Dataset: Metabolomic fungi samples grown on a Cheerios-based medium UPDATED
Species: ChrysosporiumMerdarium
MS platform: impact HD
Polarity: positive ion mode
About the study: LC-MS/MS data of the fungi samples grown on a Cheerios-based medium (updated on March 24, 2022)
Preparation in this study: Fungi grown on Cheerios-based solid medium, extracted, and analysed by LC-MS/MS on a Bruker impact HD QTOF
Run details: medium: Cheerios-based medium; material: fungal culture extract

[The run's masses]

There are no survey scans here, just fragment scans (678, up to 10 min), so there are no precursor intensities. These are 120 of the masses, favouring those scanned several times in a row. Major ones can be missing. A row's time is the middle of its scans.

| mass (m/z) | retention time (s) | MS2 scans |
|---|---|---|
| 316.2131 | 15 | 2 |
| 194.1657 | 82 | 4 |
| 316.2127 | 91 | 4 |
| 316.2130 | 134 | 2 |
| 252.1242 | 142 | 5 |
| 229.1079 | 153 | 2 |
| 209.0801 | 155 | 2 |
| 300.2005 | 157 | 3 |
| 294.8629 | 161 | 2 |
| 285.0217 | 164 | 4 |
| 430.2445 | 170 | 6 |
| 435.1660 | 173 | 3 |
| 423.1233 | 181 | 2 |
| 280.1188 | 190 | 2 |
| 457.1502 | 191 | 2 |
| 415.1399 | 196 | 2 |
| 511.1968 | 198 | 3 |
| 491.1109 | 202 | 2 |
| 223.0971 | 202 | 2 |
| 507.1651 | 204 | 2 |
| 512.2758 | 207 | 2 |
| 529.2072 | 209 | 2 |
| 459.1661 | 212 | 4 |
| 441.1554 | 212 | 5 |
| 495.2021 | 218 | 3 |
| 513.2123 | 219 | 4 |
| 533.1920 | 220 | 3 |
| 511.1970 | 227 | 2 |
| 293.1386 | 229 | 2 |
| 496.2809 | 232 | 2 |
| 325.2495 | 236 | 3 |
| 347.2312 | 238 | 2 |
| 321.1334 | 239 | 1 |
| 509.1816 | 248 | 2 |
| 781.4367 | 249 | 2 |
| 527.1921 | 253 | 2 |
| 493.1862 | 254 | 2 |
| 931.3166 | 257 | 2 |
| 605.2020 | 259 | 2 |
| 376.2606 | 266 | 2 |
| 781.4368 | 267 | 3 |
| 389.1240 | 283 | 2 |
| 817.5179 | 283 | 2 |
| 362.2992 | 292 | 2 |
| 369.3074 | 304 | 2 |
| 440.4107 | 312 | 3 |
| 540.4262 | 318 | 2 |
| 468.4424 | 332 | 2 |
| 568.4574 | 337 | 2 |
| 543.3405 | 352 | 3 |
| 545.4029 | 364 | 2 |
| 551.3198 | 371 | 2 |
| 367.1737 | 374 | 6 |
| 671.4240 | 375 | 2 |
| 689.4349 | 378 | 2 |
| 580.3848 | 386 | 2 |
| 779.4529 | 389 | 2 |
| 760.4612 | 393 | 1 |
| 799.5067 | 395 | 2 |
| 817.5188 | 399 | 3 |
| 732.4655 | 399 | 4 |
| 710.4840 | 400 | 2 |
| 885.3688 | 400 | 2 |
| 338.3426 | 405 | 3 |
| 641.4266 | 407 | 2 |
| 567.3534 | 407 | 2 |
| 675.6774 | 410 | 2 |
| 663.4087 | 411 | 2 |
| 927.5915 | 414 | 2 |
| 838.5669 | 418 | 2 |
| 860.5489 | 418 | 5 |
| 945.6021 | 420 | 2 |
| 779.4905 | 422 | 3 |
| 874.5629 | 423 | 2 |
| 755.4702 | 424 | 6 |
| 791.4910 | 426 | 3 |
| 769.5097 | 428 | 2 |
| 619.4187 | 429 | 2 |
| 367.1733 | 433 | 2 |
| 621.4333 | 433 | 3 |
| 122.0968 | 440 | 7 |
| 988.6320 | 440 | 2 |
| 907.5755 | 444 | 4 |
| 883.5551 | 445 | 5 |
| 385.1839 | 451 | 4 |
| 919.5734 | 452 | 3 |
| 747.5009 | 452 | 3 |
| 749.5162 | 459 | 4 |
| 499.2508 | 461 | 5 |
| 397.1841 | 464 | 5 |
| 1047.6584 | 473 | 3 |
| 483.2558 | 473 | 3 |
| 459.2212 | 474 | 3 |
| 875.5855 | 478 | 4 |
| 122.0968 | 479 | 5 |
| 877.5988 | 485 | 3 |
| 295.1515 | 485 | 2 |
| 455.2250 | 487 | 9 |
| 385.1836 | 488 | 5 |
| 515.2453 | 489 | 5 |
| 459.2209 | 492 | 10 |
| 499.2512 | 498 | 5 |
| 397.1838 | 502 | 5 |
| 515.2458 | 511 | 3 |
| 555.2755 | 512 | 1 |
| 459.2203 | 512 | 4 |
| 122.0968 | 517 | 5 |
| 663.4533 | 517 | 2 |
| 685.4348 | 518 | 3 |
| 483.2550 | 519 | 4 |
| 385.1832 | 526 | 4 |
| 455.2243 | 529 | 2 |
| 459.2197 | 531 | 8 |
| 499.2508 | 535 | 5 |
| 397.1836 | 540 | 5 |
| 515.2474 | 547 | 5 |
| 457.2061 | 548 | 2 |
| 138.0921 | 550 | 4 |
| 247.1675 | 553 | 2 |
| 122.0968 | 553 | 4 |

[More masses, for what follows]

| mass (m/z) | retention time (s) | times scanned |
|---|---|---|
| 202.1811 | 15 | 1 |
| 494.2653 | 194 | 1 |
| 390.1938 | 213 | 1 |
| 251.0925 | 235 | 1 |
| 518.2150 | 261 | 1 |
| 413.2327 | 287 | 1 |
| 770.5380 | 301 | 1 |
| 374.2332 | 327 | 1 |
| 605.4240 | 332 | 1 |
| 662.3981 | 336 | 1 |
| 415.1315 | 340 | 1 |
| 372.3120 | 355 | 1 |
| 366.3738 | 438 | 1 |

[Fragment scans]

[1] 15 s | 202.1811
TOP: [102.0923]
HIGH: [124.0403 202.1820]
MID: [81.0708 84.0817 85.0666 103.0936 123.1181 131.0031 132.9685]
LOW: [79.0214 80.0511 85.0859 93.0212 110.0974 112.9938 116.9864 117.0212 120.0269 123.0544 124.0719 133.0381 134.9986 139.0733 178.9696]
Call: Tentatively 4-Hydroxy-1-(2-hydroxyethyl)-2,2,6,6-tetramethylpiperidine, CC1(C)CC(O)CC(C)(C)N1CCO (C11H23NO2, [M+H]+). (p = 0.60).
Peak assignments:
m/z 81.0708 C6H9+
m/z 84.0817 C5H10N+ loss of C6H14O2
m/z 102.0923 C5H12NO+ loss of C6H12O
m/z 123.1181 C9H15+
m/z 202.1820 C11H24NO2+ (precursor)
Structure candidates for C11H23NO2 [M+H]+, most likely first:
0.60 4-Hydroxy-1-(2-hydroxyethyl)-2,2,6,6-tetramethylpiperidine, CC1(C)CC(O)CC(C)(C)N1CCO
0.40 something else

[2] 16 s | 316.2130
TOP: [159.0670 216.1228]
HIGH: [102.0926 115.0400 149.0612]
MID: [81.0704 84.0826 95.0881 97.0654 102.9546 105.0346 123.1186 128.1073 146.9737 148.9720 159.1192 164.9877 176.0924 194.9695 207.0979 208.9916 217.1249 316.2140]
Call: Tentatively COC(=O)CCC(=O)OCCN1C(C)(C)CC(O)CC1(C)C or a related isomer (C16H29NO5, [M+H]+). (p = 0.52). Class: Fatty Acyls.
Peak assignments:
m/z 81.0704 C6H9+
m/z 97.0654 C6H9O+
m/z 102.0926 C5H12NO+
m/z 105.0346 C7H5O+
m/z 115.0400 C5H7O3+
m/z 128.1073 C7H14NO+ loss of C9H16O4
m/z 149.0612 C9H9O2+
m/z 176.0924 C7H14NO4+ loss of C9H16O
m/z 216.1228 C10H18NO4+ loss of C6H12O
m/z 316.2140 C16H30NO5+ (precursor)
Structure candidates for C16H29NO5 [M+H]+, most likely first:
0.40 COC(=O)CCC(=O)OCCN1C(C)(C)CC(O)CC1(C)C
0.03 C=C(CC(=O)OC)OOCCN1C(C)(C)CC(O)CC1(C)C
0.57 something else

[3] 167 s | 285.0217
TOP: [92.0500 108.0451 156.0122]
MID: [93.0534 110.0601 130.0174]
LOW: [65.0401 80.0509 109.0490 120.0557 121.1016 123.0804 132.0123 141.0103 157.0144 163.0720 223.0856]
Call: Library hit: Sulfachloropyridazine; C10H9ClN4O2S; [M+H]+; Nc1ccc(S(=O)(=O)Nc2ccc(Cl)nn2)cc1.
Peak assignments:
m/z 92.0500 C6H6N+ (piece *c1ccc(N)cc1)
m/z 108.0451 C6H6NO+ loss of C4H4ClN3OS
m/z 110.0601 C6H8NO+ loss of C4H2ClN3OS
m/z 120.0557 C6H6N3+ loss of C4H4ClNO2S
m/z 130.0174 C4H5ClN3+ (piece *Nc1ccc(Cl)nn1)
m/z 156.0122 C6H6NO2S+ (piece *S(=O)(=O)c1ccc(N)cc1)

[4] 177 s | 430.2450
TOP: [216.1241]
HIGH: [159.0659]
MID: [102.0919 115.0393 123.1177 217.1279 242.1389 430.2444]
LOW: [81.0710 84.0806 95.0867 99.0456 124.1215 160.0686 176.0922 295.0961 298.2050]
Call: [M+H]+ of C21H35NO8, probably COC(=O)CCC(=O)OCCN1C(C)(C)CC(OC(=O)CCC(=O)OC)CC1(C)C. (p = 0.78). Class: Carboxylic acids and derivatives.
Peak assignments:
m/z 102.0919 C5H12NO+
m/z 115.0393 C5H7O3+ (piece *C(=O)CCC(=O)OC)
m/z 123.1177 C9H15+
m/z 159.0659 C7H11O4+ (piece *CCOC(=O)CCC(=O)OC)
m/z 176.0922 C7H14NO4+
m/z 216.1241 C10H18NO4+
m/z 242.1389 C12H20NO4+ loss of C9H16O4
m/z 430.2444 C21H36NO8+ (precursor)
Structure candidates for C21H35NO8 [M+H]+, most likely first:
0.78 COC(=O)CCC(=O)OCCN1C(C)(C)CC(OC(=O)CCC(=O)OC)CC1(C)C
0.22 something else

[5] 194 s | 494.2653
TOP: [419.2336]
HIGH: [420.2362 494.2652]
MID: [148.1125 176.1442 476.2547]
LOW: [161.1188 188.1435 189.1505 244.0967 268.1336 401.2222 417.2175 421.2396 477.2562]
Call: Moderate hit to Paraherquamide, CN1C(=O)C23CC4C1(CN2CCC3(C)O)CC1(C(=O)Nc2c1ccc1c2OC=CC(C)(C)O1)C4(C)C; C28H35N3O5 as [M+H]+. The formula is firmer than the structure. Class: Organoheterocyclic compounds / Azaspirodecane derivatives.
Peak assignments:
m/z 148.1125 C10H14N+
m/z 161.1188 C8H17O3+
m/z 176.1442 C12H18N+
m/z 188.1435 C13H18N+
m/z 244.0967 C14H14NO3+
m/z 268.1336 C17H18NO2+
m/z 401.2222 C26H29N2O2+ loss of C2H7NO3
m/z 417.2175 C26H29N2O3+ loss of C2H7NO2
m/z 419.2336 C26H31N2O3+ loss of C2H5NO2
m/z 476.2547 C28H34N3O4+ loss of H2O
m/z 494.2652 C28H36N3O5+ (precursor)

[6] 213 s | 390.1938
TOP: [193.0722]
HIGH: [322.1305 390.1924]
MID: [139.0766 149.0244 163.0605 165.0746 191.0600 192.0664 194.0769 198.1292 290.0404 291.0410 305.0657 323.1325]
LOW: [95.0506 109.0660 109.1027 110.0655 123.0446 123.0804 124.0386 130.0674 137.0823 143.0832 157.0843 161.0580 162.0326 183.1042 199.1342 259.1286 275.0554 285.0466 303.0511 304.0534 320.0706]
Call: Tentatively Roquefortine C, C=CC(C)(C)C12CC3C(O)=NC(=Cc4cnc[nH]4)C(=O)N3C1Nc1ccccc12 (C22H23N5O2, [M+H]+). This scan alone may not settle the call. (p = 0.55).
Peak assignments:
m/z 109.0660 C7H9O+
m/z 139.0766 C8H11O2+
m/z 191.0600 C13H7N2+ loss of C9H17N3O2
m/z 193.0722 C8H9N4O2+ loss of C14H15N
m/z 198.1292 C14H16N+ loss of C8H8N4O2
m/z 322.1305 C17H16N5O2+ loss of C5H8
m/z 390.1924 C22H24N5O2+ (precursor)
Structure candidates for C22H23N5O2 [M+H]+, most likely first:
0.61 Roquefortine C, C=CC(C)(C)C12CC3C(O)=NC(=Cc4cnc[nH]4)C(=O)N3C1Nc1ccccc12
0.39 something else

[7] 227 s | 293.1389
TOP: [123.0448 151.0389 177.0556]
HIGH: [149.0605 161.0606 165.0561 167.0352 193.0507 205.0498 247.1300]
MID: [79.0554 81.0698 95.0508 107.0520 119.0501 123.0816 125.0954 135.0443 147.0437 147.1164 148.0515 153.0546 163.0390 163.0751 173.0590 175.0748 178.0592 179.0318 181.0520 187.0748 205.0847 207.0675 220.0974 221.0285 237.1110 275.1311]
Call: [M+H]+ of C16H20O5. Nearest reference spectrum curvularin, O=C1Cc2cc(O)cc(O)c2C(=O)CCCCCC(C)O1; the fit is partial, so an isomer is as likely.
Peak assignments:
m/z 79.0554 C6H7+
m/z 81.0698 C6H9+
m/z 119.0501 C8H7O+ loss of C8H14O4
m/z 125.0954 C8H13O+ loss of C8H8O4
m/z 135.0443 C8H7O2+ loss of C8H14O3
m/z 147.0437 C9H7O2+ loss of C7H14O3
m/z 149.0605 C9H9O2+ loss of C7H12O3
m/z 151.0389 C8H7O3+ loss of C8H14O2
m/z 153.0546 C8H9O3+ loss of C8H12O2
m/z 161.0606 C10H9O2+ loss of C6H12O3
m/z 163.0390 C9H7O3+ loss of C7H14O2
m/z 165.0561 C9H9O3+ loss of C7H12O2
m/z 167.0352 C8H7O4+ loss of C8H14O
m/z 177.0556 C10H9O3+ loss of C6H12O2
m/z 187.0748 C12H11O2+ loss of C4H10O3
m/z 193.0507 C10H9O4+ loss of C6H12O
m/z 205.0498 C11H9O4+ loss of C5H12O

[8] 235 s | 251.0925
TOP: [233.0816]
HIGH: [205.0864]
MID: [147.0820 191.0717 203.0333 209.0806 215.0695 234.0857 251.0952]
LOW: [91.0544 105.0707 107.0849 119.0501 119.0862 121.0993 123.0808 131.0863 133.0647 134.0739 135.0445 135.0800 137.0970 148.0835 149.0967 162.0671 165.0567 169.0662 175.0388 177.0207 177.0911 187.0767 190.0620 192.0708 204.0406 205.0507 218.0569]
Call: Tentatively Citrinin, CC1=C2C(=COC(C)C2C)C(=O)C(C(=O)O)=C1O (C13H14O5, [M+H]+). (p = 0.50).
Peak assignments:
m/z 91.0544 C7H7+ loss of C6H8O5
m/z 191.0717 C11H11O3+ loss of C2H4O2
m/z 203.0333 C11H7O4+
m/z 205.0864 C12H13O3+ loss of CH2O2
m/z 215.0695 C13H11O3+ loss of 2 H2O
m/z 233.0816 C13H13O4+ loss of H2O
m/z 251.0952 C13H15O5+ (precursor)
Structure candidates for C13H14O5 [M+H]+, most likely first:
0.50 Citrinin, CC1=C2C(=COC(C)C2C)C(=O)C(C(=O)O)=C1O
0.50 something else

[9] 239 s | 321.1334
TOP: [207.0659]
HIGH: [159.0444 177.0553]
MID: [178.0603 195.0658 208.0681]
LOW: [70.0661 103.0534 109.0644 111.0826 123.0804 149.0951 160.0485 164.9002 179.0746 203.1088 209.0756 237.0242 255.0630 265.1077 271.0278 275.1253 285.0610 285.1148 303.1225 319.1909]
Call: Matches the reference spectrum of mycophenolic acid. Formula C17H20O6, ion [M+H]+, structure C(C)(=CCc1c(O)c2c(c(C)c1OC)COC2=O)CCC(=O)O.
Peak assignments:
m/z 159.0444 C10H7O2+ loss of C7H14O4
m/z 177.0553 C10H9O3+ loss of C7H12O3
m/z 195.0658 C10H11O4+ (piece *c1c(O)c2c(c(C)c1OC)COC2=O)
m/z 207.0659 C11H11O4+ (piece *Cc1c(O)c2c(c(C)c1OC)COC2=O)
m/z 285.1148 C17H17O4+ loss of 2 H2O
m/z 303.1225 C17H19O5+ loss of H2O

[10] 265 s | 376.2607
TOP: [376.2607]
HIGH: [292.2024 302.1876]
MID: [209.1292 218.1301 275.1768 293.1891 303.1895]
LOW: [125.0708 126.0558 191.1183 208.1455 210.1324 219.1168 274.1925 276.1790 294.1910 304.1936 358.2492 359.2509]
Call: [M+H]+ of C21H33N3O3, probably CC(C)(C)C(=O)Nc1cc(NC(=O)C(C)(C)C)cc(NC(=O)C(C)(C)C)c1. (p = 0.71). Class: Benzene and substituted derivatives.
Peak assignments:
m/z 125.0708 C6H9N2O+
m/z 126.0558 C6H8NO2+
m/z 191.1183 C11H15N2O+ loss of C10H19NO2
m/z 208.1455 C11H18N3O+ loss of C10H16O2
m/z 209.1292 C11H17N2O2+ loss of C10H17NO
m/z 218.1301 C12H16N3O+ loss of C9H18O2
m/z 274.1925 C16H24N3O+ loss of C5H10O2
m/z 275.1768 C16H23N2O2+ (piece *c1cc(NC(=O)C(C)(C)C)cc(NC(=O)C(C)(C)C)c1)
m/z 292.2024 C16H26N3O2+ (piece *Nc1cc(NC(=O)C(C)(C)C)cc(NC(=O)C(C)(C)C)c1)
m/z 302.1876 C17H24N3O2+ loss of C4H10O
m/z 358.2492 C21H32N3O2+ loss of H2O
m/z 376.2607 C21H34N3O3+ (precursor)
Structure candidates for C21H33N3O3 [M+H]+, most likely first:
0.71 CC(C)(C)C(=O)Nc1cc(NC(=O)C(C)(C)C)cc(NC(=O)C(C)(C)C)c1
0.29 something else

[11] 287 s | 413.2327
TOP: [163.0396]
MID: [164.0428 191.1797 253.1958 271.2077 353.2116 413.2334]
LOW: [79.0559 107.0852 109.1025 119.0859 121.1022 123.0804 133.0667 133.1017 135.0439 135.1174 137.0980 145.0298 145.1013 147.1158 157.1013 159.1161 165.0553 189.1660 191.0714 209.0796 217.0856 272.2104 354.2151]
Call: Tentatively Stachybotrysin B, CC(=O)OC1CCC2(C)C(CCC(C)C23Cc2c(O)cc(CO)c(C=O)c2O3)C1(C)C or a related isomer (C25H34O6, [M+H-H2O]+). (p = 0.60).
Peak assignments:
m/z 163.0396 C9H7O3+
m/z 191.1797 C14H23+
m/z 253.1958 C19H25+ loss of C6H8O5
m/z 271.2077 C19H27O+ loss of C6H6O4
m/z 353.2116 C23H29O3+ loss of C2H4O2
m/z 413.2334 C25H33O5+ (precursor)
Structure candidates for C25H34O6 [M+H-H2O]+, most likely first:
0.06 Stachybotrysin B, CC(=O)OC1CCC2(C)C(CCC(C)C23Cc2c(O)cc(CO)c(C=O)c2O3)C1(C)C
0.05 Myrothecisin C, CC(=O)OC1CC=C2C(CCC(C)C2(C)Cc2c(O)cc(CO)c(C=O)c2O)C1(C)C
0.89 something else

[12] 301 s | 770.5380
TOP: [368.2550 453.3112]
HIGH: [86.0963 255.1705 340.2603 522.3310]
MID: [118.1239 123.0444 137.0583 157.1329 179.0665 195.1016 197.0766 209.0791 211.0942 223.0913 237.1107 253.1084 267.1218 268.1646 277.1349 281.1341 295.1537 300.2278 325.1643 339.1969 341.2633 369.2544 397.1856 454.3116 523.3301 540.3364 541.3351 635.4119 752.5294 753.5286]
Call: Tentatively CCCCCCCC(=O)NCC(=O)NC(C)C(=O)NC(CC(C)C)C(=O)NC(C)(C)C(=O)NC(CO)C(=O)NC(C(=O)NC(CO)CC(C)C)C(C)CC or a related isomer (C38H71N7O9, [M+H]+). (p = 0.52).
Peak assignments:
m/z 86.0963 C5H12N+
m/z 118.1239 C6H16NO+
m/z 179.0665 C5H11N2O5+
m/z 195.1016 C11H15O3+
m/z 197.0766 C5H13N2O6+
m/z 237.1107 C9H13N6O2+
m/z 255.1705 C13H23N2O3+
m/z 277.1349 C18H17N2O+
m/z 339.1969 C22H27O3+
m/z 340.2603 C18H34N3O3+
m/z 369.2544 C23H33N2O2+
m/z 453.3112 C23H41N4O5+
m/z 522.3310 C26H44N5O6+
m/z 523.3301 C29H47O8+
m/z 540.3364 C21H46N7O9+
m/z 635.4119 C34H57N3O8+•
m/z 752.5294 C38H70N7O8+ loss of H2O
Structure candidates for C38H71N7O9 [M+H]+, most likely first:
0.23 CCCCCCCC(=O)NCC(=O)NC(C)C(=O)NC(CC(C)C)C(=O)NC(C)(C)C(=O)NC(CO)C(=O)NC(C(=O)NC(CO)CC(C)C)C(C)CC
0.77 something else

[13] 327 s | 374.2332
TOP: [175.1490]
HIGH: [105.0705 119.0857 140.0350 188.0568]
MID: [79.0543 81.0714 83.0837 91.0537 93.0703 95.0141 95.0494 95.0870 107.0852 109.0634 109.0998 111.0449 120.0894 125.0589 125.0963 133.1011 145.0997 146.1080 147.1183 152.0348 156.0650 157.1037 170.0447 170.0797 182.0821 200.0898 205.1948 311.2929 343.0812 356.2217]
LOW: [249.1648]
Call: [M+H]+ of C22H31NO4, probably Equisetin, CC=CC1C=CC2CC(C)CCC2C1(C)C(O)=C1C(=O)C(CO)N(C)C1=O. (p = 0.71).
Peak assignments:
m/z 79.0543 C6H7+
m/z 91.0537 C7H7+
m/z 93.0703 C7H9+
m/z 95.0141 C5H3O2+
m/z 95.0494 C6H7O+
m/z 105.0705 C8H9+
m/z 107.0852 C8H11+
m/z 111.0449 C6H7O2+
m/z 119.0857 C9H11+
m/z 125.0963 C8H13O+
m/z 133.1011 C10H13+
m/z 140.0350 C6H6NO3+
m/z 147.1183 C11H15+
m/z 152.0348 C7H6NO3+
m/z 156.0650 C7H10NO3+
m/z 170.0447 C7H8NO4+ (piece *C(O)=C1C(=O)C(CO)N(C)C1=O)
m/z 175.1490 C13H19+ loss of C9H13NO4
m/z 182.0821 C9H12NO3+ loss of C13H20O
m/z 205.1948 C15H25+ (piece *C1(C)C(C=CC)C=CC2CC(C)CCC21)
m/z 249.1648 C19H21+
m/z 356.2217 C22H30NO3+ loss of H2O
Structure candidates for C22H31NO4 [M+H]+, most likely first:
0.71 Equisetin, CC=CC1C=CC2CC(C)CCC2C1(C)C(O)=C1C(=O)C(CO)N(C)C1=O
0.10 Paecilosetin, CC=CC1C=CC2CC(C)CCC2C1(C)C(O)=C1C(=O)NC(C(C)O)C1=O
0.19 something else

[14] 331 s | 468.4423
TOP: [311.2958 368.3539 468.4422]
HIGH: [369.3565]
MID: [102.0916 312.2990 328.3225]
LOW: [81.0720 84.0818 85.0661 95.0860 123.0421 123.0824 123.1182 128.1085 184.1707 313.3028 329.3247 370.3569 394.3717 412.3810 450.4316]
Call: Tentatively CCCCCCCCCCCCCCCCCC(=O)OCCN1C(C)(C)CC(O)CC1(C)C or a related isomer (C29H57NO3, [M+H]+). (p = 0.63). Class: Fatty Acyls.
Peak assignments:
m/z 102.0916 C5H12NO+
m/z 123.1182 C9H15+
m/z 311.2958 C20H39O2+ loss of C9H19NO
m/z 328.3225 C20H42NO2+ loss of C9H16O
m/z 368.3539 C23H46NO2+ loss of C6H12O
m/z 468.4422 C29H58NO3+ (precursor)

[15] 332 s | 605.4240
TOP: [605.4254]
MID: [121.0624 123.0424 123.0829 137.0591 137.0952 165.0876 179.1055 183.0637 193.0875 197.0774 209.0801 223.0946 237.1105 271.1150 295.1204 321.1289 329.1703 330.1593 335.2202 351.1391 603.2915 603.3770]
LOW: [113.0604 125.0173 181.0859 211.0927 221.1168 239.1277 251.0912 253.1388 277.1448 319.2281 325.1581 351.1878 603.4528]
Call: Tentatively Polidocanol, CCCCCCCCCCCCOCCOCCOCCOCCOCCOCCOCCOCCOCCO or a related isomer (C30H62O10, [M+Na]+). Another ion of the same compound would help confirm this. (p = 0.65).
Peak assignments:
m/z 113.0604 C6H9O2+
m/z 137.0952 C7H14NaO+
m/z 181.0859 C10H13O3+
m/z 193.0875 C11H13O3+
m/z 277.1448 C16H21O4+
m/z 319.2281 C20H31O3+
m/z 605.4254 C30H62NaO10+ (precursor)

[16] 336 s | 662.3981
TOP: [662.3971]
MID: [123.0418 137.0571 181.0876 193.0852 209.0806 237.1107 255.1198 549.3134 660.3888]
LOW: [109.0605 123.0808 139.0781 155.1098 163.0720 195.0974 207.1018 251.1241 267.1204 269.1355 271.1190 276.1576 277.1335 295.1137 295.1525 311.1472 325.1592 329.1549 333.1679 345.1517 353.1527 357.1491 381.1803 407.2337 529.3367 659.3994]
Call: Tentatively Enniatin B, CC(C)C1OC(=O)C(C(C)C)N(C)C(=O)C(C(C)C)OC(=O)C(C(C)C)N(C)C(=O)C(C(C)C)OC(=O)C(C(C)C)N(C)C1=O (C33H57N3O9, [M+Na]+). (p = 0.58). Class: Peptidomimetics. Another ion of the same compound would help confirm this.
Peak assignments:
m/z 109.0605 C2H9N2O3+
m/z 123.0808 C8H11O+
m/z 163.0720 C5H11N2O4+
m/z 181.0876 C10H13O3+
m/z 195.0974 C6H15N2O5+
m/z 207.1018 C12H15O3+
m/z 237.1107 C11H18NaO4+
m/z 251.1241 C9H19N2O6+
m/z 271.1190 C13H19O6+
m/z 381.1803 C19H27NO7+•
m/z 407.2337 C22H33NO6+•
m/z 549.3134 C27H46N2NaO8+ loss of C6H11NO
m/z 662.3971 C33H57N3NaO9+ (precursor)

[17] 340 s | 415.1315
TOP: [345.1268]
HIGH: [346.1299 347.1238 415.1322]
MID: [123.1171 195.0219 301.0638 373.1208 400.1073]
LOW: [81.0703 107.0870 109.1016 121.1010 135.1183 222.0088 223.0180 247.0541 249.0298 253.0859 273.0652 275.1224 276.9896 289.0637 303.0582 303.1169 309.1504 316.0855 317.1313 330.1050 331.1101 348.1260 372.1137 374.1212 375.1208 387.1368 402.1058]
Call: Tentatively Rubrorotiorin, CCC(C)C=C(C)C=CC1=CC2=C(Cl)C(=O)C3(C)OC(=O)C(C(C)=O)=C3C2=CO1 or a related isomer (C23H23ClO5, [M+H]+). (p = 0.50).
Peak assignments:
m/z 123.1171 C9H15+
m/z 195.0219 C10H8ClO2+
m/z 301.0638 C17H14ClO3+ loss of C6H10O2
m/z 303.1169 C18H20ClO2+ loss of C5H4O3
m/z 345.1268 C20H22ClO3+ loss of C3H2O2
m/z 373.1208 C21H22ClO4+ loss of C2H2O
m/z 387.1368 C22H24ClO4+ loss of CO
m/z 415.1322 C23H24ClO5+ (precursor)
Structure candidates for C23H23ClO5 [M+H]+, most likely first:
0.35 Rubrorotiorin, CCC(C)C=C(C)C=CC1=CC2=C(Cl)C(=O)C3(C)OC(=O)C(C(C)=O)=C3C2=CO1
0.16 CCC(C)C=C(C)C=CC1=CC2=C(Cl)C3=C(C(C)=O)C(=O)OC3(C)C(=O)C2=CO1
0.49 something else

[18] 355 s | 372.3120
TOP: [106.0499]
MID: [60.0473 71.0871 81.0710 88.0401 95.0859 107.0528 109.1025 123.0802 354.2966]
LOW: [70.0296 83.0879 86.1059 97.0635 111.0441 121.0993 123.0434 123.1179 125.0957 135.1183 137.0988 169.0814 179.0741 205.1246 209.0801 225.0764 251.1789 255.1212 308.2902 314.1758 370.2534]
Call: Level 3: C21H41NO4 | [M+H]+ | Ser-C18:0 or isomer | N(C(=O)CCCCCCCCCCCCCCCCC)C(CO)C(=O)O Chain, branch and double-bond positions are not determined.
Peak assignments:
m/z 81.0710 C6H9+
m/z 88.0401 C3H6NO2+
m/z 95.0859 C7H11+
m/z 106.0499 C3H8NO3+
m/z 109.1025 C8H13+
m/z 123.1179 C9H15+

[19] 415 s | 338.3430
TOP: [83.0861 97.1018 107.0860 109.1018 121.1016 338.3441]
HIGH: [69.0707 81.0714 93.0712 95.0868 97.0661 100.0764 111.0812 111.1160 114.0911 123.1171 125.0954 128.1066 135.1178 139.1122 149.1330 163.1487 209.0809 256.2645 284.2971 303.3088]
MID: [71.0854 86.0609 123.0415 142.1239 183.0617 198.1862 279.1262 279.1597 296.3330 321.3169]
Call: Level 3: C22H43NO | [M+H]+ | FA 22:1 amide or isomer.
Peak assignments:
m/z 69.0707 C5H9+
m/z 71.0854 C5H11+
m/z 83.0861 C6H11+
m/z 86.0609 C4H8NO+
m/z 93.0712 C7H9+
m/z 95.0868 C7H11+
m/z 97.0661 C6H9O+
m/z 97.1018 C7H13+
m/z 100.0764 C5H10NO+
m/z 107.0860 C8H11+
m/z 109.1018 C8H13+
m/z 111.0812 C7H11O+
m/z 114.0911 C6H12NO+
m/z 121.1016 C9H13+
m/z 123.1171 C9H15+
m/z 125.0954 C8H13O+
m/z 128.1066 C7H14NO+
m/z 135.1178 C10H15+
m/z 139.1122 C9H15O+ loss of C13H29N
m/z 142.1239 C8H16NO+ loss of C14H28
m/z 149.1330 C11H17+
m/z 163.1487 C12H19+
m/z 198.1862 C12H24NO+ loss of C10H20
m/z 321.3169 C22H41O+ loss of NH3
m/z 338.3441 C22H44NO+ (precursor)

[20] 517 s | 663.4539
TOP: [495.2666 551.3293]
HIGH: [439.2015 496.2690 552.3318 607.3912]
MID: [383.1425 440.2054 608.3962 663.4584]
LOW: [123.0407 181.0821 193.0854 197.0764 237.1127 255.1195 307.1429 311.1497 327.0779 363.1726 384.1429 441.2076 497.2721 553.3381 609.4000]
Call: Tris(2,4-di-tert-butylphenyl)phosphate, C42H63O4P, [M+H]+, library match (level 2). SMILES CC(C)(C)c1ccc(OP(=O)(Oc2ccc(C(C)(C)C)cc2C(C)(C)C)Oc2ccc(C(C)(C)C)cc2C(C)(C)C)c(C(C)(C)C)c1.
Peak assignments:
m/z 327.0779 C18H16O4P+
m/z 383.1425 C22H24O4P+
m/z 495.2666 C30H40O4P+ loss of C12H24
m/z 551.3293 C34H48O4P+ loss of C8H16
m/z 607.3912 C38H56O4P+ loss of C4H8
m/z 663.4584 C42H64O4P+ (precursor)

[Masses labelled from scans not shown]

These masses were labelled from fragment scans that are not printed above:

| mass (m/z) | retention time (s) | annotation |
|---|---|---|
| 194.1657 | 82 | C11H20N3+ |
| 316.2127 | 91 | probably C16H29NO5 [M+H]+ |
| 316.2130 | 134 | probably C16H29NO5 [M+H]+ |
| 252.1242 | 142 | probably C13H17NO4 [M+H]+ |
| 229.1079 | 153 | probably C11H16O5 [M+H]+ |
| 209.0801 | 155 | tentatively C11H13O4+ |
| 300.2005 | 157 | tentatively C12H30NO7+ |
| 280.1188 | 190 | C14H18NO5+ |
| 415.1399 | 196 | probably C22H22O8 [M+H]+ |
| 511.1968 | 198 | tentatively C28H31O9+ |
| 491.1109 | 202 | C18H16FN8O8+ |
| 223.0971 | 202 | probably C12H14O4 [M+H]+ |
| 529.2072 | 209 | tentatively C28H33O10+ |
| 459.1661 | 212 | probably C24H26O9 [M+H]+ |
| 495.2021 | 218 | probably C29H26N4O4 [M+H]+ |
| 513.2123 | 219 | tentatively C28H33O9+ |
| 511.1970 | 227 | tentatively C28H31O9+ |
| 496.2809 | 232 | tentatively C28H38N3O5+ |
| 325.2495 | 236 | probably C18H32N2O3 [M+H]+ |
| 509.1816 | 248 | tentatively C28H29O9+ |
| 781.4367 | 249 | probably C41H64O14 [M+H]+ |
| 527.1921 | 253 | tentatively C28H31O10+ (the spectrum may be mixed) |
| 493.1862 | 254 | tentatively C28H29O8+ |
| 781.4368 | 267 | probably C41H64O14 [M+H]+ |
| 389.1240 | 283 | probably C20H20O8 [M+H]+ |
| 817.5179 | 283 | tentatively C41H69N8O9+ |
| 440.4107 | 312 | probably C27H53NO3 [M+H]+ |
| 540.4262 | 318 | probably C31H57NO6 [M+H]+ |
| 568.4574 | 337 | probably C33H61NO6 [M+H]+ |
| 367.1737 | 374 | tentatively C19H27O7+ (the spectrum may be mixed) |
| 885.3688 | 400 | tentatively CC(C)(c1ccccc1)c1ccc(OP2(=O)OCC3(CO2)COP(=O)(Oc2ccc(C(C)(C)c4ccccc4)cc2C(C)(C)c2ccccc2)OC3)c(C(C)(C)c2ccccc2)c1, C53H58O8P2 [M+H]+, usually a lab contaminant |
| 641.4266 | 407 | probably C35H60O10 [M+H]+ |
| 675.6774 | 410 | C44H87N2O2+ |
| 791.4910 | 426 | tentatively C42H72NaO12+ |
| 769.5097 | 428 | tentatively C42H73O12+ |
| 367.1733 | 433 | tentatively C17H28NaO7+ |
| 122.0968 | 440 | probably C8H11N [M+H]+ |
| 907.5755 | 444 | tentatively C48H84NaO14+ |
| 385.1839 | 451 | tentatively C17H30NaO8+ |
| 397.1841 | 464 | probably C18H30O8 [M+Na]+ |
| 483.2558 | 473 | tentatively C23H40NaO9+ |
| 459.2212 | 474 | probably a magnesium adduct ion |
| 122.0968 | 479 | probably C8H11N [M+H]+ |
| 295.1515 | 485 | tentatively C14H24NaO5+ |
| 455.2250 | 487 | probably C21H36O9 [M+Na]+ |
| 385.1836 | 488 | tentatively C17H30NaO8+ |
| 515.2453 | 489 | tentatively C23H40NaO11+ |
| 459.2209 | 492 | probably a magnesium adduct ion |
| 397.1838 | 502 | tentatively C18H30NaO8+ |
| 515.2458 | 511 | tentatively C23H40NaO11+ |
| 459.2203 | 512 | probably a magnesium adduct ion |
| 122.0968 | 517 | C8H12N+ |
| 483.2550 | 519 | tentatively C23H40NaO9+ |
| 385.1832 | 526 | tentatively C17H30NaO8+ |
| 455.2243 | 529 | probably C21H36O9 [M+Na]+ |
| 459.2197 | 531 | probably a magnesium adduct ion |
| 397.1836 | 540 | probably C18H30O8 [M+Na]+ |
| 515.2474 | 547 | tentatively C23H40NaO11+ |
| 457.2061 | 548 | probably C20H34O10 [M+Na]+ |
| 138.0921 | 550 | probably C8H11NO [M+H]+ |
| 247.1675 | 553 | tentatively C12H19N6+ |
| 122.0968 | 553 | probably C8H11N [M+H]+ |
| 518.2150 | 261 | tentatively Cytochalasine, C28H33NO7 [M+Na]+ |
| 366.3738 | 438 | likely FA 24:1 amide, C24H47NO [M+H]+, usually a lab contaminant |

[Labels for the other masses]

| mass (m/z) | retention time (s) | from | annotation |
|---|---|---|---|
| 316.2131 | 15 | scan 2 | tentatively COC(=O)CCC(=O)OCCN1C(C)(C)CC(O)CC1(C)C or an isomer, C16H29NO5 [M+H]+, usually a lab contaminant |
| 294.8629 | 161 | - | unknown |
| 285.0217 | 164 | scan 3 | putatively Sulfachloropyridazine, C10H9ClN4O2S [M+H]+, often an added standard |
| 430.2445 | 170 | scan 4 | likely COC(=O)CCC(=O)OCCN1C(C)(C)CC(OC(=O)CCC(=O)OC)CC1(C)C, C21H35NO8 [M+H]+, usually a lab contaminant |
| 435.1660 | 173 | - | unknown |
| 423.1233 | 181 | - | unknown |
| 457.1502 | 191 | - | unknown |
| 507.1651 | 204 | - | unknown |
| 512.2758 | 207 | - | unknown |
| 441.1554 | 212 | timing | probably [M+H-H2O]+ of the molecule that gives 459.1661 (C24H26O9) |
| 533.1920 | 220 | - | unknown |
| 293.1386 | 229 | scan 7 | tentatively curvularin or an isomer, C16H20O5 [M+H]+ |
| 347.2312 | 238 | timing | probably [M+Na]+ of the molecule that gives 325.2495 (C18H32N2O3) |
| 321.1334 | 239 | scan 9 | putatively mycophenolic acid, C17H20O6 [M+H]+ |
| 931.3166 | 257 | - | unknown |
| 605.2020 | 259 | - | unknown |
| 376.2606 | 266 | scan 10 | likely CC(C)(C)C(=O)Nc1cc(NC(=O)C(C)(C)C)cc(NC(=O)C(C)(C)C)c1, C21H33N3O3 [M+H]+, usually a lab contaminant |
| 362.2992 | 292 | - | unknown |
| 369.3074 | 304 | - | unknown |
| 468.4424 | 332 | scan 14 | tentatively CCCCCCCCCCCCCCCCCC(=O)OCCN1C(C)(C)CC(O)CC1(C)C or an isomer, C29H57NO3 [M+H]+, usually a lab contaminant |
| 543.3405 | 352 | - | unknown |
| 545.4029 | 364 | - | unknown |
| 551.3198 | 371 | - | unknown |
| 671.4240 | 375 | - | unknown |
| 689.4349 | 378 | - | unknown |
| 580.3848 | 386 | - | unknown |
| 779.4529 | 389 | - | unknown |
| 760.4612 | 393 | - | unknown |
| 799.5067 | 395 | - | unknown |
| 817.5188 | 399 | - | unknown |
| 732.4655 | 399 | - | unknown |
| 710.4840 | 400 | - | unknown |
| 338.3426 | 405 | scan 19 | tentatively FA 22:1 amide or an isomer, C22H43NO [M+H]+, usually a lab contaminant |
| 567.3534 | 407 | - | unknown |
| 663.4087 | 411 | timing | probably [M+Na]+ of the molecule that gives 641.4266 (C35H60O10) |
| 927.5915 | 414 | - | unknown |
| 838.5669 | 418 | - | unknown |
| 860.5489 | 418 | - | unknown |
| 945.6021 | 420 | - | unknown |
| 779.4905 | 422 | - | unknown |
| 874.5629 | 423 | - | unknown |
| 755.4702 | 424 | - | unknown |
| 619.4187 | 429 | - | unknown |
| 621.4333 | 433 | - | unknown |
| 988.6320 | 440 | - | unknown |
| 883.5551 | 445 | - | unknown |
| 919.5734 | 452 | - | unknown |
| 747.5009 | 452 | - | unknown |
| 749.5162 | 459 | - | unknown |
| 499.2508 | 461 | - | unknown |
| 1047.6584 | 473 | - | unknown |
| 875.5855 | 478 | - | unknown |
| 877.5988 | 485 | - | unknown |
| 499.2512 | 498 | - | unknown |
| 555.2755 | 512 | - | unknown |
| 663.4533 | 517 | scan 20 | putatively Tris(2,4-di-tert-butylphenyl)phosphate, C42H63O4P [M+H]+, usually a lab contaminant |
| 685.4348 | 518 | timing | probably [M+Na]+ of the molecule that gives 663.4533 (putatively Tris(2,4-di-tert-butylphenyl)phosphate), usually a lab contaminant |
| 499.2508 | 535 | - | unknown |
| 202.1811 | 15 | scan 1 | tentatively 4-Hydroxy-1-(2-hydroxyethyl)-2,2,6,6-tetramethylpiperidine, C11H23NO2 [M+H]+, usually a lab contaminant |
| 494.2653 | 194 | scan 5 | tentatively Paraherquamide or an isomer, C28H35N3O5 [M+H]+ |
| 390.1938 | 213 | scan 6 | tentatively Roquefortine C, C22H23N5O2 [M+H]+ |
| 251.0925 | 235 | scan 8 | tentatively Citrinin, C13H14O5 [M+H]+ |
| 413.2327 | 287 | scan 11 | tentatively Stachybotrysin B or an isomer, C25H34O6 [M+H-H2O]+ |
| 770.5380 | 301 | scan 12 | tentatively CCCCCCCC(=O)NCC(=O)NC(C)C(=O)NC(CC(C)C)C(=O)NC(C)(C)C(=O)NC(CO)C(=O)NC(C(=O)NC(CO)CC(C)C)C(C)CC or an isomer, C38H71N7O9 [M+H]+ |
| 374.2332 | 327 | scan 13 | likely Equisetin, C22H31NO4 [M+H]+ |
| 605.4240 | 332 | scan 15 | tentatively Polidocanol or an isomer, C30H62O10 [M+Na]+, usually a lab contaminant |
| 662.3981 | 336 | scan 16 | tentatively Enniatin B, C33H57N3O9 [M+Na]+ |
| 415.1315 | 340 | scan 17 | tentatively Rubrorotiorin or an isomer, C23H23ClO5 [M+H]+ |
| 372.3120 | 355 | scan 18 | tentatively Ser-C18:0 or an isomer, C21H41NO4 [M+H]+ |

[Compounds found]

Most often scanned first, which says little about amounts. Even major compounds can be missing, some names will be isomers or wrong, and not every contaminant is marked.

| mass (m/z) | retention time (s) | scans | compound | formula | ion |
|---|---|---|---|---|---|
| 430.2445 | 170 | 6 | likely COC(=O)CCC(=O)OCCN1C(C)(C)CC(OC(=O)CCC(=O)OC)CC1(C)C, usually a lab contaminant | C21H35NO8 | [M+H]+ |
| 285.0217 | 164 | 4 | putatively Sulfachloropyridazine, often an added standard | C10H9ClN4O2S | [M+H]+ |
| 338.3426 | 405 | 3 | tentatively FA 22:1 amide or an isomer, usually a lab contaminant | C22H43NO | [M+H]+ |
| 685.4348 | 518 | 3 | putatively Tris(2,4-di-tert-butylphenyl)phosphate, usually a lab contaminant | C42H63O4P | probably [M+Na]+ |
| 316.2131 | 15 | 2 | tentatively COC(=O)CCC(=O)OCCN1C(C)(C)CC(O)CC1(C)C or an isomer, usually a lab contaminant | C16H29NO5 | [M+H]+ |
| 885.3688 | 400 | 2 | tentatively CC(C)(c1ccccc1)c1ccc(OP2(=O)OCC3(CO2)COP(=O)(Oc2ccc(C(C)(C)c4ccccc4)cc2C(C)(C)c2ccccc2)OC3)c(C(C)(C)c2ccccc2)c1, usually a lab contaminant | C53H58O8P2 | [M+H]+ |
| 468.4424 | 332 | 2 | tentatively CCCCCCCCCCCCCCCCCC(=O)OCCN1C(C)(C)CC(O)CC1(C)C or an isomer, usually a lab contaminant | C29H57NO3 | [M+H]+ |
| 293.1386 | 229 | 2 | tentatively curvularin or an isomer | C16H20O5 | [M+H]+ |
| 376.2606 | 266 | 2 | likely CC(C)(C)C(=O)Nc1cc(NC(=O)C(C)(C)C)cc(NC(=O)C(C)(C)C)c1, usually a lab contaminant | C21H33N3O3 | [M+H]+ |
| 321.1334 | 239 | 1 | putatively mycophenolic acid | C17H20O6 | [M+H]+ |
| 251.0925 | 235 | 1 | tentatively Citrinin | C13H14O5 | [M+H]+ |
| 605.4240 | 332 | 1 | tentatively Polidocanol or an isomer, usually a lab contaminant | C30H62O10 | [M+Na]+ |
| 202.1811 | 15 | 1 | tentatively 4-Hydroxy-1-(2-hydroxyethyl)-2,2,6,6-tetramethylpiperidine, usually a lab contaminant | C11H23NO2 | [M+H]+ |
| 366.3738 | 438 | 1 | likely FA 24:1 amide, usually a lab contaminant | C24H47NO | [M+H]+ |
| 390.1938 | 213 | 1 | tentatively Roquefortine C | C22H23N5O2 | [M+H]+ |
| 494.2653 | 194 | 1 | tentatively Paraherquamide or an isomer | C28H35N3O5 | [M+H]+ |
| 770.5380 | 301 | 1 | tentatively CCCCCCCC(=O)NCC(=O)NC(C)C(=O)NC(CC(C)C)C(=O)NC(C)(C)C(=O)NC(CO)C(=O)NC(C(=O)NC(CO)CC(C)C)C(C)CC or an isomer | C38H71N7O9 | [M+H]+ |
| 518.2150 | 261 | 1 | tentatively Cytochalasine | C28H33NO7 | [M+Na]+ |
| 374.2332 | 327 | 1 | likely Equisetin | C22H31NO4 | [M+H]+ |
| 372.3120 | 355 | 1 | tentatively Ser-C18:0 or an isomer | C21H41NO4 | [M+H]+ |
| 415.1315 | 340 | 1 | tentatively Rubrorotiorin or an isomer | C23H23ClO5 | [M+H]+ |
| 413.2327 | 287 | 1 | tentatively Stachybotrysin B or an isomer | C25H34O6 | [M+H-H2O]+ |
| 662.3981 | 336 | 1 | tentatively Enniatin B | C33H57N3O9 | [M+Na]+ |